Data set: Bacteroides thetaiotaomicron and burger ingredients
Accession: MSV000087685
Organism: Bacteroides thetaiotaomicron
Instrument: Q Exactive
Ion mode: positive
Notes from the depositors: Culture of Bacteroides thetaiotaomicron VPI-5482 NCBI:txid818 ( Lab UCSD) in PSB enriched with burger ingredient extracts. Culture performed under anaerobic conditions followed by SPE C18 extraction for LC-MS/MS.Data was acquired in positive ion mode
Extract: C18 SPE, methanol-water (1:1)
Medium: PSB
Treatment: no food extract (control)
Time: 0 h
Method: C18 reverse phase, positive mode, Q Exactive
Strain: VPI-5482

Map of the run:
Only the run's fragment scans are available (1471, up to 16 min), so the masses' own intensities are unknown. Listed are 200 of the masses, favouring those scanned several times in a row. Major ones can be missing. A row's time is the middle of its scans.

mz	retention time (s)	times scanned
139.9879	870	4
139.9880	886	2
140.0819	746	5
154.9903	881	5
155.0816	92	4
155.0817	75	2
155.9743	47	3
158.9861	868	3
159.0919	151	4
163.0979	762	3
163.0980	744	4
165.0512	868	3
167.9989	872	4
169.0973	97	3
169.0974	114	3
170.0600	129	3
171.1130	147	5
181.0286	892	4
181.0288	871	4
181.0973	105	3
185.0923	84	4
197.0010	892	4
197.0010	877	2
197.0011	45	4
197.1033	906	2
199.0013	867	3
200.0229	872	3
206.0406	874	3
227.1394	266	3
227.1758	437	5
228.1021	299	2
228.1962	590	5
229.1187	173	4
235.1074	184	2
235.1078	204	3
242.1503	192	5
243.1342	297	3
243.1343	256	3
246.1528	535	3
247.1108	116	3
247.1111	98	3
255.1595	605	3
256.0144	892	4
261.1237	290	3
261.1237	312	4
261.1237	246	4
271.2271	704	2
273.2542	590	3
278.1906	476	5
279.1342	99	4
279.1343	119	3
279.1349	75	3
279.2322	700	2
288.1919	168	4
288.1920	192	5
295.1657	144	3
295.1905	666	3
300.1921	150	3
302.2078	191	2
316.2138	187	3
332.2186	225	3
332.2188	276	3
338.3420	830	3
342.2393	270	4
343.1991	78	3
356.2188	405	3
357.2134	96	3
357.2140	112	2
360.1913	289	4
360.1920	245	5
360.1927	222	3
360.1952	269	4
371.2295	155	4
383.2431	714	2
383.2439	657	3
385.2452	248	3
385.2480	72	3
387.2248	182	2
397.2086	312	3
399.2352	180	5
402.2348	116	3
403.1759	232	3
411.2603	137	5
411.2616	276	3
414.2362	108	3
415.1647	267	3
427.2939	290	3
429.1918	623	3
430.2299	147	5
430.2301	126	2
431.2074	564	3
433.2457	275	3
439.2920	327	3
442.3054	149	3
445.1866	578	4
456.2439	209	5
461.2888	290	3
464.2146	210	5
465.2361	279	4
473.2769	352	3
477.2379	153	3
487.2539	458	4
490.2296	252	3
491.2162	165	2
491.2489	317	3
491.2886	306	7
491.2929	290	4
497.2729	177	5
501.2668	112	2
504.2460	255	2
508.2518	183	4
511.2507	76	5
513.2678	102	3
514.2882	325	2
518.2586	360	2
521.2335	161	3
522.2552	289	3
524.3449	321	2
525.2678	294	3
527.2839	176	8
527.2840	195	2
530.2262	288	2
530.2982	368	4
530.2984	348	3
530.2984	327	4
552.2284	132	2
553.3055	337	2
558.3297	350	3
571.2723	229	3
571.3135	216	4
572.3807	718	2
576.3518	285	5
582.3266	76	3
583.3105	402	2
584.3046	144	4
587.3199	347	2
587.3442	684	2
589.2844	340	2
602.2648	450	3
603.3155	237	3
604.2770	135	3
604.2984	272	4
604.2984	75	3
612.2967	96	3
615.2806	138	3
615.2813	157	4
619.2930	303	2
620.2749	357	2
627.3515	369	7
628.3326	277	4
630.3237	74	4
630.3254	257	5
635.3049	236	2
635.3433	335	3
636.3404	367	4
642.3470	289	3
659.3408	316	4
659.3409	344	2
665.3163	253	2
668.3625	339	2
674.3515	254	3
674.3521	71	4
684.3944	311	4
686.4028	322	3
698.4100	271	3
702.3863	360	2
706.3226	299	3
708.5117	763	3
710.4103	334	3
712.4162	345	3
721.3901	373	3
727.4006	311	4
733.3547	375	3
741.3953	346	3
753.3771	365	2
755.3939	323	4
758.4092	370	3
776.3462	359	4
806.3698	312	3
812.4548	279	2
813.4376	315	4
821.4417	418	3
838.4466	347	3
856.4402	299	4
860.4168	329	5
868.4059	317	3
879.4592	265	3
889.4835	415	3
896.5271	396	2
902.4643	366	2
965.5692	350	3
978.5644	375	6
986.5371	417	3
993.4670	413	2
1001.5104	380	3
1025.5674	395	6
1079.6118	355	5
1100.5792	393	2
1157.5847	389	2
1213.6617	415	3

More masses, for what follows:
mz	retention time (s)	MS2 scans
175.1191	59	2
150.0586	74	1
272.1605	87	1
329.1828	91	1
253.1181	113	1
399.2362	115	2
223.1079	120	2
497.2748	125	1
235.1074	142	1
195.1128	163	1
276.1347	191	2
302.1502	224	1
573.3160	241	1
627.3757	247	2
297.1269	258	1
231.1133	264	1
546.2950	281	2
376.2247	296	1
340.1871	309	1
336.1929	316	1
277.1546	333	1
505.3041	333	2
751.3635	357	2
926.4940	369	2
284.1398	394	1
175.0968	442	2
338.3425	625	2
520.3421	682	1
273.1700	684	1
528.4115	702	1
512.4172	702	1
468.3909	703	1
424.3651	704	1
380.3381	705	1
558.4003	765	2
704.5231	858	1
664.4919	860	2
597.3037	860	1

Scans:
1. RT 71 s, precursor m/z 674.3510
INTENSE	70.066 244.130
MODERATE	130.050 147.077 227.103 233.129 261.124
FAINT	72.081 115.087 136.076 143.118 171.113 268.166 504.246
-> [M+H]+ of C32H47N7O9; a weak lead is CC(N)C(=O)NC(C(=O)N1CCCC1C(=O)NC(Cc1ccc(O)cc1)C(=O)N1CCCC1C(=O)NC(CCC(N)=O)C(=O)O)C(C)C or something close to it. Class: Carboxylic acids and derivatives.
Structure candidates for C32H47N7O9 [M+H]+, most likely first: CC(N)C(=O)NC(C(=O)N1CCCC1C(=O)NC(Cc1ccc(O)cc1)C(=O)N1CCCC1C(=O)NC(CCC(N)=O)C(=O)O)C(C)C 0.34; something else 0.66
Peak formulas, by exact mass: 504.246 C24H34N5O7+; 261.124 C14H17N2O3+; 244.130 C10H18N3O4+; 233.129 C13H17N2O2+; 227.103 C10H15N2O4+; 147.077 C5H11N2O3+; 143.118 C7H15N2O+; 130.050 C5H8NO3+; 70.066 C4H8N+

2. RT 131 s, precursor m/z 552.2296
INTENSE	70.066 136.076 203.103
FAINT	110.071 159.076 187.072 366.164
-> [M+H]+ of C24H33N5O10; a weak lead is CC(NC(=O)C(N)CC(=O)O)C(=O)NC(Cc1ccc(O)cc1)C(=O)N1CCCC1C(=O)NC(CO)C(=O)O or something close to it.
Structure candidates for C24H33N5O10 [M+H]+, most likely first: CC(NC(=O)C(N)CC(=O)O)C(=O)NC(Cc1ccc(O)cc1)C(=O)N1CCCC1C(=O)NC(CO)C(=O)O 0.24; NCC(=O)NC(CCC(=O)O)C(=O)NC(Cc1ccc(O)cc1)C(=O)N1CCCC1C(=O)NC(CO)C(=O)O (in silico) 0.03; something else 0.73
Peak formulas, by exact mass: 203.103 C8H15N2O4+; 187.072 C7H11N2O4+; 159.076 C6H11N2O3+; 136.076 C8H10NO+; 70.066 C4H8N+

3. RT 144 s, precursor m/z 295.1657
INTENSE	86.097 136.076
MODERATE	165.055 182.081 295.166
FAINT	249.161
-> Putatively Ile-Tyr (C15H22N2O4, [M+H]+): N(C(=O)C(N)C(C)CC)C(Cc1ccc(O)cc1)C(=O)O No standard was run, so an isomer is possible.
Peak formulas, by exact mass: 295.166 C15H23N2O4+ (precursor); 182.081 C9H12NO3+; 165.055 C9H9O3+; 136.076 C8H10NO+; 86.097 C5H12N+

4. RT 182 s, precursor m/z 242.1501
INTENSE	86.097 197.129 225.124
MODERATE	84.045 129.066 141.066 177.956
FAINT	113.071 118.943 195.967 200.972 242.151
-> [M+H]+ of C11H19N3O3; a weak lead is CC(C)CC1NC(=O)C(CCC(N)=O)NC1=O or something close to it. Class: Carboxylic acids and derivatives.
Peak formulas, by exact mass: 242.151 C11H20N3O3+ (precursor); 225.124 C11H17N2O3+ (loss of NH3); 197.129 C10H17N2O2+ (loss of CH3NO); 141.066 C6H9N2O2+; 129.066 C5H9N2O2+; 86.097 C5H12N+; 84.045 C4H6NO+

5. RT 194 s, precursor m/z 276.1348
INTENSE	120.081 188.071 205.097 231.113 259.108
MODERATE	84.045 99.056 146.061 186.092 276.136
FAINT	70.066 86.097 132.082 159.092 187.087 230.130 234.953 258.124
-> [M+H]+ of C14H17N3O3; a weak lead is Alanyl-tryptophan, CC(N)C(=O)NC(Cc1c[nH]c2ccccc12)C(=O)O or something close to it. Class: Carboxylic acids and derivatives.
Peak formulas, by exact mass: 276.136 C14H18N3O3+ (precursor); 259.108 C14H15N2O3+ (loss of NH3); 231.113 C13H15N2O2+ (loss of CH3NO); 205.097 C11H13N2O2+ (loss of C3H5NO); 188.071 C11H10NO2+ (loss of C3H8N2O); 187.087 C11H11N2O+ (loss of C3H7NO2); 186.092 C12H12NO+ (loss of C2H6N2O2); 146.061 C9H8NO+; 120.081 C8H10N+; 99.056 C4H7N2O+; 84.045 C4H6NO+

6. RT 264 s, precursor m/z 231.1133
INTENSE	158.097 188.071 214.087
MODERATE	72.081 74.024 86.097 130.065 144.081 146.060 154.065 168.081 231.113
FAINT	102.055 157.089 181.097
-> [M+H]+ of Tetrahydroharman-3-carboxylic acid (C13H14N2O2); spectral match. CC1NC(C(=O)O)Cc2c1[nH]c1ccccc21.
Peak formulas, by exact mass: 231.113 C13H15N2O2+ (precursor); 214.087 C13H12NO2+ (loss of NH3); 188.071 C11H10NO2+ (loss of C2H5N); 168.081 C12H10N+ (loss of CH5NO2); 158.097 C11H12N+ (loss of C2H3NO2); 154.065 C11H8N+ (loss of C2H7NO2); 146.060 C9H8NO+ (loss of C4H7NO); 144.081 C10H10N+ (loss of C3H5NO2); 130.065 C9H8N+ indolylmethyl (quinolinium); 102.055 C4H8NO2+; 74.024 C2H4NO2+

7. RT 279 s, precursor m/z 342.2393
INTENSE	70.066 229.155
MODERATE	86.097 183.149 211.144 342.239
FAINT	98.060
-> Putatively diprotin A (C17H31N3O4, [M+H]+): CCC(C)C(N)C(=O)N1CCCC1C(=O)NC(C(=O)O)C(C)CC A positional isomer or stereoisomer could give the same spectrum. Compound class: Organic acids and derivatives / Carboxylic acids and derivatives.
Peak formulas, by exact mass: 342.239 C17H32N3O4+ (precursor); 229.155 C11H21N2O3+; 211.144 C11H19N2O2+; 183.149 C10H19N2O+; 98.060 C5H8NO+; 86.097 C5H12N+; 70.066 C4H8N+

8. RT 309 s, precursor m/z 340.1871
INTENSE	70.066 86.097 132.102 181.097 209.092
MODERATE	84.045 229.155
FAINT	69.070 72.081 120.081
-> [M+H]+ of C16H25N3O5; a weak lead is CCC(C)C(NC(=O)C1CCC(=O)N1)C(=O)N1CCCC1C(=O)O or something close to it.
Structure candidates for C16H25N3O5 [M+H]+, most likely first: CCC(C)C(NC(=O)C1CCC(=O)N1)C(=O)N1CCCC1C(=O)O 0.06; CC(C)CC(NC(=O)C1CCCN1C(=O)C1CCC(=O)N1)C(=O)O (in silico) 0.03; CCC(C)C(NC(=O)C1CCCN1C(=O)C1CCC(=O)N1)C(=O)O (in silico) 0.03; something else 0.88
Peak formulas, by exact mass: 229.155 C11H21N2O3+; 209.092 C10H13N2O3+; 181.097 C9H13N2O2+; 132.102 C6H14NO2+; 86.097 C5H12N+; 84.045 C4H6NO+; 70.066 C4H8N+

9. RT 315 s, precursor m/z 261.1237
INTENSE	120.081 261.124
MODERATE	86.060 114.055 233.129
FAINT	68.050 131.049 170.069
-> Level 3: C14H16N2O3 | [M+H]+ | cyclo(Phe-4-Hyp) or isomer | N1C(=O)C2CC(O)CN2C(=O)C1Cc1ccccc1 The spectrum does not separate it from cyclo(-L-Phe-D-6-Hyp) (O=C1C(Cc2ccccc2)NC(=O)C2(O)CCCN12). Class: Organic acids and derivatives / Carboxylic acids and derivatives.
Peak formulas, by exact mass: 261.124 C14H17N2O3+ (precursor); 233.129 C13H17N2O2+ (loss of CO); 131.049 C9H7O+; 120.081 C8H10N+; 114.055 C5H8NO2+

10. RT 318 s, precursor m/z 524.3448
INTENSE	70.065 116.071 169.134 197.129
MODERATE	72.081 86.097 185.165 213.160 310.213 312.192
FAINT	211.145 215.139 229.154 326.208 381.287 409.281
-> [M+H]+ of C26H45N5O6; a weak lead is CC(C)CC(NC(=O)C(N)C(C)C)C(=O)N1CCCC1C(=O)NC(C(=O)N1CCCC1C(=O)O)C(C)C or something close to it. Class: Polypeptides.
Peak formulas, by exact mass: 409.281 C21H37N4O4+; 381.287 C20H37N4O3+; 312.192 C15H26N3O4+; 310.213 C16H28N3O3+; 213.160 C11H21N2O2+; 197.129 C10H17N2O2+; 185.165 C10H21N2O+; 169.134 C9H17N2O+; 116.071 C5H10NO2+; 86.097 C5H12N+; 72.081 C4H10N+; 70.065 C4H8N+

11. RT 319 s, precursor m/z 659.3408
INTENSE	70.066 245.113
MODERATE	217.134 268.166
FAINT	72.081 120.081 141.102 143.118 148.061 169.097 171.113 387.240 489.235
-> [M+H]+ of C32H46N6O9; probably CC(NC(=O)C(N)C(C)C)C(=O)N1CCCC1C(=O)NC(Cc1ccccc1)C(=O)N1CCCC1C(=O)NC(CCC(=O)O)C(=O)O or a near isomer. Class: Carboxylic acids and derivatives.
Peak formulas, by exact mass: 268.166 C13H22N3O3+; 245.113 C10H17N2O5+; 217.134 C13H17N2O+; 171.113 C8H15N2O2+; 120.081 C8H10N+; 72.081 C4H10N+; 70.066 C4H8N+

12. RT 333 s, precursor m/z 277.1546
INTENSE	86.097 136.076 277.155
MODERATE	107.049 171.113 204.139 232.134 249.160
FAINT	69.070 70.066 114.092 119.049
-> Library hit: Cyclo(Tyr-Leu); C15H20N2O3; [M+H]+; CC(C)CC1NC(=O)C(Cc2ccc(O)cc2)NC1=O. A positional isomer or stereoisomer could give the same spectrum.
Peak formulas, by exact mass: 277.155 C15H21N2O3+ (precursor); 249.160 C14H21N2O2+ (loss of CO); 232.134 C14H18NO2+ (loss of CH3NO); 204.139 C13H18NO+ (loss of C2H3NO2); 171.113 C8H15N2O2+; 136.076 C8H10NO+; 119.049 C8H7O+; 114.092 C6H12NO+; 107.049 C7H7O+; 86.097 C5H12N+; 69.070 C5H9+

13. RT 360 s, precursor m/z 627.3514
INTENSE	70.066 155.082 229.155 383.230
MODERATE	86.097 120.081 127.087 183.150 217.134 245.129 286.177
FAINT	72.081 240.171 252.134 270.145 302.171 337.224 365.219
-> [M+H]+ of C32H46N6O7; probably Isoleucine, L-prolyl-phenylalanyl-prolylglycyl-prolyl-, CCC(C)C(NC(=O)C1CCCN1C(=O)CNC(=O)C1CCCN1C(=O)C(Cc1ccccc1)NC(=O)C1CCCN1)C(=O)O or a near isomer. Class: Polypeptides.
Peak formulas, by exact mass: 383.230 C18H31N4O5+; 286.177 C13H24N3O4+; 245.129 C14H17N2O2+; 229.155 C11H21N2O3+; 217.134 C13H17N2O+; 183.150 C10H19N2O+; 155.082 C7H11N2O2+; 127.087 C6H11N2O+; 120.081 C8H10N+; 86.097 C5H12N+; 70.066 C4H8N+

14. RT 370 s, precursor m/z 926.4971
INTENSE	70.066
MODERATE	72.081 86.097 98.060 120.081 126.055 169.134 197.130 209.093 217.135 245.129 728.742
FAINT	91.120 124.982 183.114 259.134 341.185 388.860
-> [M+H]+ of C45H67N9O12; a weak lead is CCC(C)C(NC(=O)C(Cc1ccccc1)NC(=O)C1CCCN1C(=O)C1CCCN1C(=O)C(N)C(C)C)C(=O)NC(CCC(N)=O)C(=O)N1CCCC1C(=O)NC(CCC(=O)O)C(=O)O or something close to it.
Structure candidates for C45H67N9O12 [M+H]+, most likely first: CCC(C)C(NC(=O)C(Cc1ccccc1)NC(=O)C1CCCN1C(=O)C1CCCN1C(=O)C(N)C(C)C)C(=O)NC(CCC(N)=O)C(=O)N1CCCC1C(=O)NC(CCC(=O)O)C(=O)O 0.15; CC(C)CC(NC(=O)C(Cc1ccccc1)NC(=O)C1CCCN1C(=O)C1CCCN1C(=O)C(N)C(C)C)C(=O)NC(CCC(N)=O)C(=O)N1CCCC1C(=O)NC(CCC(=O)O)C(=O)O (in silico) 0.04; something else 0.81
Peak formulas, by exact mass: 259.134 C16H19O3+; 245.129 C14H17N2O2+; 209.093 C10H13N2O3+; 169.134 C9H17N2O+; 126.055 C6H8NO2+; 120.081 C8H10N+; 98.060 C5H8NO+; 86.097 C5H12N+; 72.081 C4H10N+; 70.066 C4H8N+

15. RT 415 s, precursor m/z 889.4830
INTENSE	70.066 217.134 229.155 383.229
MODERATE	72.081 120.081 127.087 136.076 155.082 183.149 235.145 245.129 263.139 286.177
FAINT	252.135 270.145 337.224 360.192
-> [M+H]+ of C46H64N8O10; a weak lead is CCC(C)C(NC(=O)C1CCCN1C(=O)CNC(=O)C1CCCN1C(=O)C(Cc1ccccc1)NC(=O)C1CCCN1C(=O)C(Cc1ccc(O)cc1)NC(=O)C(N)C(C)C)C(=O)O or something close to it. Class: Carboxylic acids and derivatives.
Structure candidates for C46H64N8O10 [M+H]+, most likely first: CCC(C)C(NC(=O)C1CCCN1C(=O)CNC(=O)C1CCCN1C(=O)C(Cc1ccccc1)NC(=O)C1CCCN1C(=O)C(Cc1ccc(O)cc1)NC(=O)C(N)C(C)C)C(=O)O 0.23; CCC(C)C(NC(=O)C1CCCN1C(=O)CNC(=O)C1CCCN1C(=O)C(Cc1ccccc1)NC(=O)C1CCCN1C(=O)C(NC(=O)C(N)Cc1ccc(O)cc1)C(C)C)C(=O)O (in silico) 0.03; something else 0.74
Peak formulas, by exact mass: 286.177 C13H24N3O4+; 263.139 C14H19N2O3+; 245.129 C14H17N2O2+; 235.145 C13H19N2O2+; 229.155 C11H21N2O3+; 217.134 C13H17N2O+; 183.149 C10H19N2O+; 155.082 C7H11N2O2+; 136.076 C8H10NO+; 127.087 C6H11N2O+; 120.081 C8H10N+; 72.081 C4H10N+; 70.066 C4H8N+

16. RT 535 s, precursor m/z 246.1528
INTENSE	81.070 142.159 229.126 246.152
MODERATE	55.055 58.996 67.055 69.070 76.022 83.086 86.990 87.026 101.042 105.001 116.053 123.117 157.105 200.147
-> [M+H]+ of C12H23NO2S, probably 2-octyl-1,3-thiazolidine-4-carboxylic acid, CCCCCCCCC1NC(C(=O)O)CS1. Class: Carboxylic acids and derivatives.
Structure candidates for C12H23NO2S [M+H]+, most likely first: 2-octyl-1,3-thiazolidine-4-carboxylic acid, CCCCCCCCC1NC(C(=O)O)CS1 0.70; something else 0.30
Peak formulas, by exact mass: 246.152 C12H24NO2S+ (precursor); 229.126 C12H21O2S+ (loss of NH3); 200.147 C11H22NS+ (loss of CH2O2); 157.105 C9H17S+ (loss of C3H7NO2); 142.159 C9H20N+; 123.117 C9H15+; 116.053 C5H10NS+; 105.001 C3H5O2S+; 101.042 C5H9S+; 87.026 C4H7S+; 86.990 C3H3OS+; 83.086 C6H11+; 81.070 C6H9+; 76.022 C2H6NS+; 69.070 C5H9+; 67.055 C5H7+; 58.996 C2H3S+; 55.055 C4H7+

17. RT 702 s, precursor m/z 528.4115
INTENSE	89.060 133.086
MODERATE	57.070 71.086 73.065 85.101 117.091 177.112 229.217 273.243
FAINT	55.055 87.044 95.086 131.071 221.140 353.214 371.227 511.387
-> [M+NH4]+ of C26H54O9; probably CCCCCCCCCCOCCOCCOCCOCCOCCOCCOCCOCCO or a near isomer. Class: Organooxygen compounds.
Peak formulas, by exact mass: 273.243 C16H33O3+; 229.217 C14H29O2+; 221.140 C10H21O5+; 177.112 C8H17O4+; 133.086 C6H13O3+; 117.091 C6H13O2+; 89.060 C4H9O2+; 85.101 C6H13+; 73.065 C4H9O+; 71.086 C5H11+; 57.070 C4H9+

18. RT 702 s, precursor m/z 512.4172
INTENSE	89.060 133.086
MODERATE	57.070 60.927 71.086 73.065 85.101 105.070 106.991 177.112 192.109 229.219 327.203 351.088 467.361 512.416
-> [M+NH4]+ of C26H54O8; a weak lead is Dodecylheptaglycol, CCCCCCCCCCCCOCCOCCOCCOCCOCCOCCOCCO or something close to it. Class: Organooxygen compounds.
Peak formulas, by exact mass: 512.416 C26H58NO8+ (precursor); 177.112 C8H17O4+; 133.086 C6H13O3+; 105.070 C8H9+; 89.060 C4H9O2+; 85.101 C6H13+; 73.065 C4H9O+; 71.086 C5H11+; 57.070 C4H9+

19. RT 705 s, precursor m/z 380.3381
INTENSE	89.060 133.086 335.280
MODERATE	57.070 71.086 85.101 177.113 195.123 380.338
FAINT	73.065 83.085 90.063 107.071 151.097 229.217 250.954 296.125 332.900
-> [M+NH4]+ of C20H42O5; probably 3,6,9,12-Tetraoxatetracosan-1-ol, CCCCCCCCCCCCOCCOCCOCCOCCO or a near isomer.
Peak formulas, by exact mass: 380.338 C20H46NO5+ (precursor); 335.280 C18H39O5+ (loss of C2H7N); 195.123 C8H19O5+; 85.101 C6H13+; 71.086 C5H11+; 57.070 C4H9+

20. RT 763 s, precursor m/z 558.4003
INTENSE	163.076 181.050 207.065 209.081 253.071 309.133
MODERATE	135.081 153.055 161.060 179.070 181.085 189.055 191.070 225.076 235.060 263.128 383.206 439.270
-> [M+NH4]+ of C30H52O8; a weak lead is tetrapentyl cyclohexane-1,2,4,5-tetracarboxylate, CCCCCOC(=O)C1CC(C(=O)OCCCCC)C(C(=O)OCCCCC)CC1C(=O)OCCCCC or something close to it. Class: Carboxylic acids and derivatives.
Peak formulas, by exact mass: 263.128 C15H19O4+; 253.071 C12H13O6+; 235.060 C12H11O5+; 225.076 C11H13O5+; 209.081 C11H13O4+; 207.065 C11H11O4+; 191.070 C11H11O3+; 189.055 C11H9O3+; 181.085 C10H13O3+; 181.050 C9H9O4+; 179.070 C10H11O3+; 163.076 C10H11O2+; 161.060 C10H9O2+; 153.055 C8H9O3+; 135.081 C9H11O+

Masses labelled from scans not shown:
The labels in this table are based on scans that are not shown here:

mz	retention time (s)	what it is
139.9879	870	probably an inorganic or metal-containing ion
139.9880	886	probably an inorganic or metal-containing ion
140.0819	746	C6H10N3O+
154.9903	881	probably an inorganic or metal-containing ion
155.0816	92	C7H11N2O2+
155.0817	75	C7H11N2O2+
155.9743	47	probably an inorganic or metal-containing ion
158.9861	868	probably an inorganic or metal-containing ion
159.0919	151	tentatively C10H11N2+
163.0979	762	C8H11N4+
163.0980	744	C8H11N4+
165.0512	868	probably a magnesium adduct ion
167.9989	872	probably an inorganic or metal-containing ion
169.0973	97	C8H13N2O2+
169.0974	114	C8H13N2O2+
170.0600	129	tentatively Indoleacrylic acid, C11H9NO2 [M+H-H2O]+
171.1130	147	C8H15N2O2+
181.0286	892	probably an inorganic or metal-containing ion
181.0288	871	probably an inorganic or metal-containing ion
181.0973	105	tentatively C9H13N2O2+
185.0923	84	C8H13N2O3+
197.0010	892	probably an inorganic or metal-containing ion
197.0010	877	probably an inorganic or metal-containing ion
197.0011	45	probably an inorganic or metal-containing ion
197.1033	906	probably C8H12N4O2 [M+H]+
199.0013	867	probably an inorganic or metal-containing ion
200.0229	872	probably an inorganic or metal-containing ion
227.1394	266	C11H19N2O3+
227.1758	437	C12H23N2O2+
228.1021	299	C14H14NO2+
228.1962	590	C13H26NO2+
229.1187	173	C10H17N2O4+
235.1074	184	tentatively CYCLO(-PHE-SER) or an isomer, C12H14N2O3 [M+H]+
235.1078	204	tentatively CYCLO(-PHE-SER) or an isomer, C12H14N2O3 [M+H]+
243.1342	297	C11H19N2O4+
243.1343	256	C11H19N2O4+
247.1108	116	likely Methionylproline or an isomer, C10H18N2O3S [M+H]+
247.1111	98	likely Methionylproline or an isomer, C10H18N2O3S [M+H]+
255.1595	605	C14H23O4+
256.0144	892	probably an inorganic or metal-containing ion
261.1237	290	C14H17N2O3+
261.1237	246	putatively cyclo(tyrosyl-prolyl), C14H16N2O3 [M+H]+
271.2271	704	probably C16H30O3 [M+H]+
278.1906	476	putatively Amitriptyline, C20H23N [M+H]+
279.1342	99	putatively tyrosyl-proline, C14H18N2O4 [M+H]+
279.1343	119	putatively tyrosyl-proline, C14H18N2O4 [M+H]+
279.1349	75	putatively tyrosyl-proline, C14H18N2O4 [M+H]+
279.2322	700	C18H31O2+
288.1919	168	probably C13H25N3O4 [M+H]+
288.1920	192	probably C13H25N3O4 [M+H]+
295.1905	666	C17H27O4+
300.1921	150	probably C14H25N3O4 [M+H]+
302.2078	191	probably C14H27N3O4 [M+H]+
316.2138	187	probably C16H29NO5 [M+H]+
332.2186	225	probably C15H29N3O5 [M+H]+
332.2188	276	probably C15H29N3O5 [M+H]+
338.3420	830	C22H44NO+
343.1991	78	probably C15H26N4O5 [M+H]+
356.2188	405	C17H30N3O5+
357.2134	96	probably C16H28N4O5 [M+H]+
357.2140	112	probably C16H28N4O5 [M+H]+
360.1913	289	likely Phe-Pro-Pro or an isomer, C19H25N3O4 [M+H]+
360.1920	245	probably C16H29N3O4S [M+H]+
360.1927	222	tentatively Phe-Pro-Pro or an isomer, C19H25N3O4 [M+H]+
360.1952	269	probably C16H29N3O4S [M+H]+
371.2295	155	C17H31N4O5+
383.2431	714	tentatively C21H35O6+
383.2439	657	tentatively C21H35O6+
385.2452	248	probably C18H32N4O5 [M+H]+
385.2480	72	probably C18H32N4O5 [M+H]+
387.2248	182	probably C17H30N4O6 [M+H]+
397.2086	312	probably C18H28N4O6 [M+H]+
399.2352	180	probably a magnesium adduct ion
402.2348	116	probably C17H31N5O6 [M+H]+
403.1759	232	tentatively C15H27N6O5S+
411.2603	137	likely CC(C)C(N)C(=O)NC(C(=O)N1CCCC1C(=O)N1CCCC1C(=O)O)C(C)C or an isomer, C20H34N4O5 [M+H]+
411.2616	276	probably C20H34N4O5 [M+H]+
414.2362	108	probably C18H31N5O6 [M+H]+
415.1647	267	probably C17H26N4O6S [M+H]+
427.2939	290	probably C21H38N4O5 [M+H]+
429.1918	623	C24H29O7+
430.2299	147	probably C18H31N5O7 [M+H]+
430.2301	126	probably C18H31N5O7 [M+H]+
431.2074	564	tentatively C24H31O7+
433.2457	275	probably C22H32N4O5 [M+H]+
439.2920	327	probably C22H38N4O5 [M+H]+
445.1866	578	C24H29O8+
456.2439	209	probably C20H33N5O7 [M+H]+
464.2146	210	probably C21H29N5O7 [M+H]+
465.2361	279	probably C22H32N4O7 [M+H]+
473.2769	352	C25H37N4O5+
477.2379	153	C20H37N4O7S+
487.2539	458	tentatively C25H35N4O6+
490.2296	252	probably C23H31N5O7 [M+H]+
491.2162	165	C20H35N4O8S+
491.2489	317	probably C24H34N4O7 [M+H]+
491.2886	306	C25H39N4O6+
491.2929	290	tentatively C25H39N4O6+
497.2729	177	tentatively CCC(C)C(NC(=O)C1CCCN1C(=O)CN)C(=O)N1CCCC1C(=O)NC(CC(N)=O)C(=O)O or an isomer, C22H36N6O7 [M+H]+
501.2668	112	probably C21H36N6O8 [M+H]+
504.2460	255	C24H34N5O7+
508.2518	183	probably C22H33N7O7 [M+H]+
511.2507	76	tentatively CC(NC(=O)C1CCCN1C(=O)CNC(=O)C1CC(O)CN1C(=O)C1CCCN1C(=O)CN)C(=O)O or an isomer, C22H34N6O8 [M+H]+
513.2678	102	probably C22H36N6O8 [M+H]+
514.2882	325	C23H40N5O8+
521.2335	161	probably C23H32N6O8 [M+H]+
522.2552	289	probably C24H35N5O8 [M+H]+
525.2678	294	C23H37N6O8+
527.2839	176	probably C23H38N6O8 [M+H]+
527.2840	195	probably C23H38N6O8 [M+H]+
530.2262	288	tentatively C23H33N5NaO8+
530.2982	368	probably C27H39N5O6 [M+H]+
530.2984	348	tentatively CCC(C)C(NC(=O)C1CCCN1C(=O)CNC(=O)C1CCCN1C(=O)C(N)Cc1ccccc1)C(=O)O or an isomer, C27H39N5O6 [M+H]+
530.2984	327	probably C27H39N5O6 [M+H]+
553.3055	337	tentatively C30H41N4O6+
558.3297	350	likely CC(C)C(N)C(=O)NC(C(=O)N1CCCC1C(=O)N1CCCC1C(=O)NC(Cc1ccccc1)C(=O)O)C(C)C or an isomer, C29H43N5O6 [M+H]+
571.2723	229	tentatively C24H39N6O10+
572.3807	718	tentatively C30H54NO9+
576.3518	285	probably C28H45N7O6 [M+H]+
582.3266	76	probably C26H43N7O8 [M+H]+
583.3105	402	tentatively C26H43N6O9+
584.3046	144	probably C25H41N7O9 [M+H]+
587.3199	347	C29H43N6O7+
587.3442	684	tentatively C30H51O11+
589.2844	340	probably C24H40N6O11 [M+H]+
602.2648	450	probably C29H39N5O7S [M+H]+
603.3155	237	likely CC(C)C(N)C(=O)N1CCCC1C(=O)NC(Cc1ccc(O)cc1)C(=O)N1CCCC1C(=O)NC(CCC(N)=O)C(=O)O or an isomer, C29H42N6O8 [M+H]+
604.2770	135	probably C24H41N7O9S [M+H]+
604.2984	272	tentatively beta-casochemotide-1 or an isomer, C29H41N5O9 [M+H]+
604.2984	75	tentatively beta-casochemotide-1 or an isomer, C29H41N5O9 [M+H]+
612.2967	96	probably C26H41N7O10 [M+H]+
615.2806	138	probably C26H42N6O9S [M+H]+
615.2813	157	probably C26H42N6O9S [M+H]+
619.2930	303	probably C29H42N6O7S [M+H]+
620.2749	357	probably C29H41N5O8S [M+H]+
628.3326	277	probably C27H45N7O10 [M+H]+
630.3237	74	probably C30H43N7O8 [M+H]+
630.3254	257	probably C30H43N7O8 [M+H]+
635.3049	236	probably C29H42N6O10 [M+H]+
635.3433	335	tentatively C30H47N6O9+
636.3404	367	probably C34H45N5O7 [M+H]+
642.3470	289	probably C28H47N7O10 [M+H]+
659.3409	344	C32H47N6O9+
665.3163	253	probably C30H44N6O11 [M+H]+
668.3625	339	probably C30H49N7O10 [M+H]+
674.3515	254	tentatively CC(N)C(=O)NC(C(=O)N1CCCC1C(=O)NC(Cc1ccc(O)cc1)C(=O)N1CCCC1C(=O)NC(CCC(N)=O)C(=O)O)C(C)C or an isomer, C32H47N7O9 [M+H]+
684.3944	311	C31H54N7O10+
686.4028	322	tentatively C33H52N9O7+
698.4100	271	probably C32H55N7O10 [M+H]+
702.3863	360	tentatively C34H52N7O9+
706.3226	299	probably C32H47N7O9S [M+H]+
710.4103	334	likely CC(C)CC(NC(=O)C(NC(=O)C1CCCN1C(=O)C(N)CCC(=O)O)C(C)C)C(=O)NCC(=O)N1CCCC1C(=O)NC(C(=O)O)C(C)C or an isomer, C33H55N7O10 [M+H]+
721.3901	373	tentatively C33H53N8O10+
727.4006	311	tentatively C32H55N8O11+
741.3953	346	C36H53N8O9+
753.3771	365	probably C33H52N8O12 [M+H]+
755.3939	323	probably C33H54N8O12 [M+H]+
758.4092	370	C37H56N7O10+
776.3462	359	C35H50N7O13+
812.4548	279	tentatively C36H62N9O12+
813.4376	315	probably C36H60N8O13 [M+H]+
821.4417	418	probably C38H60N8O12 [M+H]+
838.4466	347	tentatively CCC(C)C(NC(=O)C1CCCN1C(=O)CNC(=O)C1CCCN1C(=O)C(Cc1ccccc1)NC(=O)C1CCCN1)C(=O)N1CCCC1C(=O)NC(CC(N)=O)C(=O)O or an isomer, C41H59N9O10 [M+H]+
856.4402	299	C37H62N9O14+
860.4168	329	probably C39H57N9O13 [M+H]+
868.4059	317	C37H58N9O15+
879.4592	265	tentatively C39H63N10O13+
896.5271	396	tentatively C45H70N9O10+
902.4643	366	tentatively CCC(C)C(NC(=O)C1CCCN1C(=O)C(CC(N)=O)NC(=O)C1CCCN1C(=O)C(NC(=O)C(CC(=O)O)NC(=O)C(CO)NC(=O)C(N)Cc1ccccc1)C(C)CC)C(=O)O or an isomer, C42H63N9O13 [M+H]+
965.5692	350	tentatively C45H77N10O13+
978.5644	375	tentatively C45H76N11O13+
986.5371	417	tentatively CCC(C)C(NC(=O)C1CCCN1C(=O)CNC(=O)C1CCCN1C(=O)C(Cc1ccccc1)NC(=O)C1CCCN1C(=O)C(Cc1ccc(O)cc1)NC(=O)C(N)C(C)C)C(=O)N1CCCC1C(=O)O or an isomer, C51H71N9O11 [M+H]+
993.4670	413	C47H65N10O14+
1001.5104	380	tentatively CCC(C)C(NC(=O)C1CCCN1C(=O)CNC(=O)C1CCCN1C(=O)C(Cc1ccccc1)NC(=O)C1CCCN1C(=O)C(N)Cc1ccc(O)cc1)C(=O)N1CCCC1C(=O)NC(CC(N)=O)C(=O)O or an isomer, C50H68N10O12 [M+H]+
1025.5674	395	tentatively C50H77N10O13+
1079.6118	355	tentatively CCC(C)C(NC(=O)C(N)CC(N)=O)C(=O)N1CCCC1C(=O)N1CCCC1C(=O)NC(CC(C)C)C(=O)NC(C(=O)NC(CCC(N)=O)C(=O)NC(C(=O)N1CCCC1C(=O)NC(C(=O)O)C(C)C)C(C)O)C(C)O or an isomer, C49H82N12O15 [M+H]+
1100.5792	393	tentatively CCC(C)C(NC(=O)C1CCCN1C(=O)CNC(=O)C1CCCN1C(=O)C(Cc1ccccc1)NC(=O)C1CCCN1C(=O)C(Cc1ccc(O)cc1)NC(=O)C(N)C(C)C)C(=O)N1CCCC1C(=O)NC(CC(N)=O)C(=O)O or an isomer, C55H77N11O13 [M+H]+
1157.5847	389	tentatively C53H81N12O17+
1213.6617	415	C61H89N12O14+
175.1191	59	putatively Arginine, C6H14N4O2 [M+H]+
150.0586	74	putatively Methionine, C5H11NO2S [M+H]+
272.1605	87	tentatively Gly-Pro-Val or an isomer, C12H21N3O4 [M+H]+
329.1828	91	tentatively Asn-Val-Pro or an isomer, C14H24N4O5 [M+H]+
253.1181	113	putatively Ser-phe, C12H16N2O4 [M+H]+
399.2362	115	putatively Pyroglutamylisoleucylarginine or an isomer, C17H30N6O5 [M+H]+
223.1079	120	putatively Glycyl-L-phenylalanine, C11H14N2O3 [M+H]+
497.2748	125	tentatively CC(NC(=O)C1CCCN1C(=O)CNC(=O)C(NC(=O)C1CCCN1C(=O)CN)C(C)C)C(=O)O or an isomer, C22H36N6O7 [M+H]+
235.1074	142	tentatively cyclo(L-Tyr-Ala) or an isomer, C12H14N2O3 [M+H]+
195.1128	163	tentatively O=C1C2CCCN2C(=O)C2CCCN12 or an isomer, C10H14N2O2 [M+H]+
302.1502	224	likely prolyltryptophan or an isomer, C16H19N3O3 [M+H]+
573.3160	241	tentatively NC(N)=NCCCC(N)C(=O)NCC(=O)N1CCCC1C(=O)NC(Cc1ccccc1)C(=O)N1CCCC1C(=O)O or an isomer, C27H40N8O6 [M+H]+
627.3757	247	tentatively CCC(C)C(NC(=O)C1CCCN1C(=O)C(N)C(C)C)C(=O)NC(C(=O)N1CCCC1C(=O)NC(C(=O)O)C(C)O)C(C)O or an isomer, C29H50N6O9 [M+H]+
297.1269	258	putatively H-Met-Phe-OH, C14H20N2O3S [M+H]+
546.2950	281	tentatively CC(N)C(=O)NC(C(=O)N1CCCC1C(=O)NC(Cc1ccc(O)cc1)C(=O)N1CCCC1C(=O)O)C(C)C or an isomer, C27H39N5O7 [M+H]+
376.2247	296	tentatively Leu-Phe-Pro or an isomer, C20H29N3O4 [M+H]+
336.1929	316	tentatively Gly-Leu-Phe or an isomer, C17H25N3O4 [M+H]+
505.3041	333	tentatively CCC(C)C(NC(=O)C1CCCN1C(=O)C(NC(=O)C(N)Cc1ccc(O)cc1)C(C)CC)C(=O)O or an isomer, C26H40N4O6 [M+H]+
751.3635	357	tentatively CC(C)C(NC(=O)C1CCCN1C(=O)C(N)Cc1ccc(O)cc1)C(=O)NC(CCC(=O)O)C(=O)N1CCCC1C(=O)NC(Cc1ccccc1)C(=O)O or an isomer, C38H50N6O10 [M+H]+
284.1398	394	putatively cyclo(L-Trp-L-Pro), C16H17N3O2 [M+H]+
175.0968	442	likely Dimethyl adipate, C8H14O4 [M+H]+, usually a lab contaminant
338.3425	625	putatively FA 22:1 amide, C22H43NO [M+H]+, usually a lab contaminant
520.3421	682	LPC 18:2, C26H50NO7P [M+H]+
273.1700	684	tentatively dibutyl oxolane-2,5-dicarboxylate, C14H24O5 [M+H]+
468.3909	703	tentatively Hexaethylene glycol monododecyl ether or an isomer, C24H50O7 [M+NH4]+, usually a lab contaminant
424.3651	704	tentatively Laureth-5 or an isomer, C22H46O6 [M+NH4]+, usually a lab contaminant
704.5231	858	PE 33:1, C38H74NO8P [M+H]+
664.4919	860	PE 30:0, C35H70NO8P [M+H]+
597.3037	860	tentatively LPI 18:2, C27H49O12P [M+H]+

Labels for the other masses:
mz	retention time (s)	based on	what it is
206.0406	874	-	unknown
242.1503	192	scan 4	tentatively CC(C)CC1NC(=O)C(CCC(N)=O)NC1=O or an isomer, C11H19N3O3 [M+H]+
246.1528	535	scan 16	likely 2-octyl-1,3-thiazolidine-4-carboxylic acid, C12H23NO2S [M+H]+
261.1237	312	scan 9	tentatively cyclo(Phe-4-Hyp) or an isomer, C14H16N2O3 [M+H]+
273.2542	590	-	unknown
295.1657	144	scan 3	putatively Ile-Tyr or an isomer, C15H22N2O4 [M+H]+
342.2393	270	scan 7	putatively diprotin A or an isomer, C17H31N3O4 [M+H]+
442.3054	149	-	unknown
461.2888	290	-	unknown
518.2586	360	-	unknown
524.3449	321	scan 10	tentatively CC(C)CC(NC(=O)C(N)C(C)C)C(=O)N1CCCC1C(=O)NC(C(=O)N1CCCC1C(=O)O)C(C)C or an isomer, C26H45N5O6 [M+H]+
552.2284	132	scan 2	tentatively CC(NC(=O)C(N)CC(=O)O)C(=O)NC(Cc1ccc(O)cc1)C(=O)N1CCCC1C(=O)NC(CO)C(=O)O or an isomer, C24H33N5O10 [M+H]+
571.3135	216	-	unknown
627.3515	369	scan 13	likely Isoleucine, L-prolyl-phenylalanyl-prolylglycyl-prolyl- or an isomer, C32H46N6O7 [M+H]+
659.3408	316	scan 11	likely CC(NC(=O)C(N)C(C)C)C(=O)N1CCCC1C(=O)NC(Cc1ccccc1)C(=O)N1CCCC1C(=O)NC(CCC(=O)O)C(=O)O or an isomer, C32H46N6O9 [M+H]+
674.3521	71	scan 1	tentatively CC(N)C(=O)NC(C(=O)N1CCCC1C(=O)NC(Cc1ccc(O)cc1)C(=O)N1CCCC1C(=O)NC(CCC(N)=O)C(=O)O)C(C)C or an isomer, C32H47N7O9 [M+H]+
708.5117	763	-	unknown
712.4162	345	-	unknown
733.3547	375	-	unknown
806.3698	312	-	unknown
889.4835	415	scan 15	tentatively CCC(C)C(NC(=O)C1CCCN1C(=O)CNC(=O)C1CCCN1C(=O)C(Cc1ccccc1)NC(=O)C1CCCN1C(=O)C(Cc1ccc(O)cc1)NC(=O)C(N)C(C)C)C(=O)O or an isomer, C46H64N8O10 [M+H]+
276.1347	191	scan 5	tentatively Alanyl-tryptophan or an isomer, C14H17N3O3 [M+H]+
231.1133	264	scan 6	putatively Tetrahydroharman-3-carboxylic acid, C13H14N2O2 [M+H]+
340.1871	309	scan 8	tentatively CCC(C)C(NC(=O)C1CCC(=O)N1)C(=O)N1CCCC1C(=O)O or an isomer, C16H25N3O5 [M+H]+
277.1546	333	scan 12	putatively Cyclo(Tyr-Leu) or an isomer, C15H20N2O3 [M+H]+
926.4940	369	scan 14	tentatively CCC(C)C(NC(=O)C(Cc1ccccc1)NC(=O)C1CCCN1C(=O)C1CCCN1C(=O)C(N)C(C)C)C(=O)NC(CCC(N)=O)C(=O)N1CCCC1C(=O)NC(CCC(=O)O)C(=O)O or an isomer, C45H67N9O12 [M+H]+
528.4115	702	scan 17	likely CCCCCCCCCCOCCOCCOCCOCCOCCOCCOCCOCCO or an isomer, C26H54O9 [M+NH4]+, usually a lab contaminant
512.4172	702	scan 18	tentatively Dodecylheptaglycol or an isomer, C26H54O8 [M+NH4]+, usually a lab contaminant
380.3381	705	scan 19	likely 3,6,9,12-Tetraoxatetracosan-1-ol or an isomer, C20H42O5 [M+NH4]+, usually a lab contaminant
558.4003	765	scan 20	tentatively tetrapentyl cyclohexane-1,2,4,5-tetracarboxylate or an isomer, C30H52O8 [M+NH4]+, usually a lab contaminant

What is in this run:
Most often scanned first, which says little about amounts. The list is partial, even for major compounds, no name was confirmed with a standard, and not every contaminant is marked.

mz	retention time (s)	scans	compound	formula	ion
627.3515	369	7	likely Isoleucine, L-prolyl-phenylalanyl-prolylglycyl-prolyl- or an isomer	C32H46N6O7	[M+H]+
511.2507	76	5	tentatively CC(NC(=O)C1CCCN1C(=O)CNC(=O)C1CC(O)CN1C(=O)C1CCCN1C(=O)CN)C(=O)O or an isomer	C22H34N6O8	[M+H]+
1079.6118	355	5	tentatively CCC(C)C(NC(=O)C(N)CC(N)=O)C(=O)N1CCCC1C(=O)N1CCCC1C(=O)NC(CC(C)C)C(=O)NC(C(=O)NC(CCC(N)=O)C(=O)NC(C(=O)N1CCCC1C(=O)NC(C(=O)O)C(C)C)C(C)O)C(C)O or an isomer	C49H82N12O15	[M+H]+
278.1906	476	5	putatively Amitriptyline	C20H23N	[M+H]+
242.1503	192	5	tentatively CC(C)CC1NC(=O)C(CCC(N)=O)NC1=O or an isomer	C11H19N3O3	[M+H]+
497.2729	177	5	tentatively CCC(C)C(NC(=O)C1CCCN1C(=O)CN)C(=O)N1CCCC1C(=O)NC(CC(N)=O)C(=O)O or an isomer	C22H36N6O7	[M+H]+
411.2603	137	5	likely CC(C)C(N)C(=O)NC(C(=O)N1CCCC1C(=O)N1CCCC1C(=O)O)C(C)C or an isomer	C20H34N4O5	[M+H]+
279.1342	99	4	putatively tyrosyl-proline	C14H18N2O4	[M+H]+
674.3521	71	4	tentatively CC(N)C(=O)NC(C(=O)N1CCCC1C(=O)NC(Cc1ccc(O)cc1)C(=O)N1CCCC1C(=O)NC(CCC(N)=O)C(=O)O)C(C)C or an isomer	C32H47N7O9	[M+H]+
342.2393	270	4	putatively diprotin A or an isomer	C17H31N3O4	[M+H]+
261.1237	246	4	putatively cyclo(tyrosyl-prolyl)	C14H16N2O3	[M+H]+
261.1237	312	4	tentatively cyclo(Phe-4-Hyp) or an isomer	C14H16N2O3	[M+H]+
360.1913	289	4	likely Phe-Pro-Pro or an isomer	C19H25N3O4	[M+H]+
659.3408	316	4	likely CC(NC(=O)C(N)C(C)C)C(=O)N1CCCC1C(=O)NC(Cc1ccccc1)C(=O)N1CCCC1C(=O)NC(CCC(=O)O)C(=O)O or an isomer	C32H46N6O9	[M+H]+
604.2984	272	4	tentatively beta-casochemotide-1 or an isomer	C29H41N5O9	[M+H]+
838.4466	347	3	tentatively CCC(C)C(NC(=O)C1CCCN1C(=O)CNC(=O)C1CCCN1C(=O)C(Cc1ccccc1)NC(=O)C1CCCN1)C(=O)N1CCCC1C(=O)NC(CC(N)=O)C(=O)O or an isomer	C41H59N9O10	[M+H]+
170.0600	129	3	tentatively Indoleacrylic acid	C11H9NO2	[M+H-H2O]+
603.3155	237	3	likely CC(C)C(N)C(=O)N1CCCC1C(=O)NC(Cc1ccc(O)cc1)C(=O)N1CCCC1C(=O)NC(CCC(N)=O)C(=O)O or an isomer	C29H42N6O8	[M+H]+
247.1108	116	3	likely Methionylproline or an isomer	C10H18N2O3S	[M+H]+
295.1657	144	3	putatively Ile-Tyr or an isomer	C15H22N2O4	[M+H]+
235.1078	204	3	tentatively CYCLO(-PHE-SER) or an isomer	C12H14N2O3	[M+H]+
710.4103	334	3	likely CC(C)CC(NC(=O)C(NC(=O)C1CCCN1C(=O)C(N)CCC(=O)O)C(C)C)C(=O)NCC(=O)N1CCCC1C(=O)NC(C(=O)O)C(C)C or an isomer	C33H55N7O10	[M+H]+
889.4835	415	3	tentatively CCC(C)C(NC(=O)C1CCCN1C(=O)CNC(=O)C1CCCN1C(=O)C(Cc1ccccc1)NC(=O)C1CCCN1C(=O)C(Cc1ccc(O)cc1)NC(=O)C(N)C(C)C)C(=O)O or an isomer	C46H64N8O10	[M+H]+
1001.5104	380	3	tentatively CCC(C)C(NC(=O)C1CCCN1C(=O)CNC(=O)C1CCCN1C(=O)C(Cc1ccccc1)NC(=O)C1CCCN1C(=O)C(N)Cc1ccc(O)cc1)C(=O)N1CCCC1C(=O)NC(CC(N)=O)C(=O)O or an isomer	C50H68N10O12	[M+H]+
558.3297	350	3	likely CC(C)C(N)C(=O)NC(C(=O)N1CCCC1C(=O)N1CCCC1C(=O)NC(Cc1ccccc1)C(=O)O)C(C)C or an isomer	C29H43N5O6	[M+H]+
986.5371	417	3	tentatively CCC(C)C(NC(=O)C1CCCN1C(=O)CNC(=O)C1CCCN1C(=O)C(Cc1ccccc1)NC(=O)C1CCCN1C(=O)C(Cc1ccc(O)cc1)NC(=O)C(N)C(C)C)C(=O)N1CCCC1C(=O)O or an isomer	C51H71N9O11	[M+H]+
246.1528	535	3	likely 2-octyl-1,3-thiazolidine-4-carboxylic acid	C12H23NO2S	[M+H]+
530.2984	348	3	tentatively CCC(C)C(NC(=O)C1CCCN1C(=O)CNC(=O)C1CCCN1C(=O)C(N)Cc1ccccc1)C(=O)O or an isomer	C27H39N5O6	[M+H]+
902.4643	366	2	tentatively CCC(C)C(NC(=O)C1CCCN1C(=O)C(CC(N)=O)NC(=O)C1CCCN1C(=O)C(NC(=O)C(CC(=O)O)NC(=O)C(CO)NC(=O)C(N)Cc1ccccc1)C(C)CC)C(=O)O or an isomer	C42H63N9O13	[M+H]+
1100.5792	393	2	tentatively CCC(C)C(NC(=O)C1CCCN1C(=O)CNC(=O)C1CCCN1C(=O)C(Cc1ccccc1)NC(=O)C1CCCN1C(=O)C(Cc1ccc(O)cc1)NC(=O)C(N)C(C)C)C(=O)N1CCCC1C(=O)NC(CC(N)=O)C(=O)O or an isomer	C55H77N11O13	[M+H]+
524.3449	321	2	tentatively CC(C)CC(NC(=O)C(N)C(C)C)C(=O)N1CCCC1C(=O)NC(C(=O)N1CCCC1C(=O)O)C(C)C or an isomer	C26H45N5O6	[M+H]+
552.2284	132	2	tentatively CC(NC(=O)C(N)CC(=O)O)C(=O)NC(Cc1ccc(O)cc1)C(=O)N1CCCC1C(=O)NC(CO)C(=O)O or an isomer	C24H33N5O10	[M+H]+
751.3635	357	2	tentatively CC(C)C(NC(=O)C1CCCN1C(=O)C(N)Cc1ccc(O)cc1)C(=O)NC(CCC(=O)O)C(=O)N1CCCC1C(=O)NC(Cc1ccccc1)C(=O)O or an isomer	C38H50N6O10	[M+H]+
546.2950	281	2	tentatively CC(N)C(=O)NC(C(=O)N1CCCC1C(=O)NC(Cc1ccc(O)cc1)C(=O)N1CCCC1C(=O)O)C(C)C or an isomer	C27H39N5O7	[M+H]+
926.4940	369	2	tentatively CCC(C)C(NC(=O)C(Cc1ccccc1)NC(=O)C1CCCN1C(=O)C1CCCN1C(=O)C(N)C(C)C)C(=O)NC(CCC(N)=O)C(=O)N1CCCC1C(=O)NC(CCC(=O)O)C(=O)O or an isomer	C45H67N9O12	[M+H]+
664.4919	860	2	PE 30:0	C35H70NO8P	[M+H]+
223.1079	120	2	putatively Glycyl-L-phenylalanine	C11H14N2O3	[M+H]+
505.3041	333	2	tentatively CCC(C)C(NC(=O)C1CCCN1C(=O)C(NC(=O)C(N)Cc1ccc(O)cc1)C(C)CC)C(=O)O or an isomer	C26H40N4O6	[M+H]+
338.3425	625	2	putatively FA 22:1 amide, usually a lab contaminant	C22H43NO	[M+H]+
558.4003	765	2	tentatively tetrapentyl cyclohexane-1,2,4,5-tetracarboxylate or an isomer, usually a lab contaminant	C30H52O8	[M+NH4]+
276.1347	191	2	tentatively Alanyl-tryptophan or an isomer	C14H17N3O3	[M+H]+
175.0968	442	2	likely Dimethyl adipate, usually a lab contaminant	C8H14O4	[M+H]+
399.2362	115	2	putatively Pyroglutamylisoleucylarginine or an isomer	C17H30N6O5	[M+H]+
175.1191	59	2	putatively Arginine	C6H14N4O2	[M+H]+
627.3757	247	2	tentatively CCC(C)C(NC(=O)C1CCCN1C(=O)C(N)C(C)C)C(=O)NC(C(=O)N1CCCC1C(=O)NC(C(=O)O)C(C)O)C(C)O or an isomer	C29H50N6O9	[M+H]+
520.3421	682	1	LPC 18:2	C26H50NO7P	[M+H]+
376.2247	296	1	tentatively Leu-Phe-Pro or an isomer	C20H29N3O4	[M+H]+
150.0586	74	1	putatively Methionine	C5H11NO2S	[M+H]+
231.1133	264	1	putatively Tetrahydroharman-3-carboxylic acid	C13H14N2O2	[M+H]+
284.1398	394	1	putatively cyclo(L-Trp-L-Pro)	C16H17N3O2	[M+H]+
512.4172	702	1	tentatively Dodecylheptaglycol or an isomer, usually a lab contaminant	C26H54O8	[M+NH4]+
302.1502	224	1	likely prolyltryptophan or an isomer	C16H19N3O3	[M+H]+
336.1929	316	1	tentatively Gly-Leu-Phe or an isomer	C17H25N3O4	[M+H]+
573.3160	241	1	tentatively NC(N)=NCCCC(N)C(=O)NCC(=O)N1CCCC1C(=O)NC(Cc1ccccc1)C(=O)N1CCCC1C(=O)O or an isomer	C27H40N8O6	[M+H]+
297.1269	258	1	putatively H-Met-Phe-OH	C14H20N2O3S	[M+H]+
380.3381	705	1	likely 3,6,9,12-Tetraoxatetracosan-1-ol or an isomer, usually a lab contaminant	C20H42O5	[M+NH4]+
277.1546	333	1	putatively Cyclo(Tyr-Leu) or an isomer	C15H20N2O3	[M+H]+
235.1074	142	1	tentatively cyclo(L-Tyr-Ala) or an isomer	C12H14N2O3	[M+H]+
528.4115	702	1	likely CCCCCCCCCCOCCOCCOCCOCCOCCOCCOCCOCCO or an isomer, usually a lab contaminant	C26H54O9	[M+NH4]+
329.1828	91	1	tentatively Asn-Val-Pro or an isomer	C14H24N4O5	[M+H]+
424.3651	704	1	tentatively Laureth-5 or an isomer, usually a lab contaminant	C22H46O6	[M+NH4]+
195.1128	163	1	tentatively O=C1C2CCCN2C(=O)C2CCCN12 or an isomer	C10H14N2O2	[M+H]+
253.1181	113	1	putatively Ser-phe	C12H16N2O4	[M+H]+
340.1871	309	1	tentatively CCC(C)C(NC(=O)C1CCC(=O)N1)C(=O)N1CCCC1C(=O)O or an isomer	C16H25N3O5	[M+H]+
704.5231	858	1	PE 33:1	C38H74NO8P	[M+H]+
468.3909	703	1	tentatively Hexaethylene glycol monododecyl ether or an isomer, usually a lab contaminant	C24H50O7	[M+NH4]+
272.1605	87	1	tentatively Gly-Pro-Val or an isomer	C12H21N3O4	[M+H]+
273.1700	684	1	tentatively dibutyl oxolane-2,5-dicarboxylate	C14H24O5	[M+H]+
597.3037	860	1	tentatively LPI 18:2	C27H49O12P	[M+H]+
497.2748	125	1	tentatively CC(NC(=O)C1CCCN1C(=O)CNC(=O)C(NC(=O)C1CCCN1C(=O)CN)C(C)C)C(=O)O or an isomer	C22H36N6O7	[M+H]+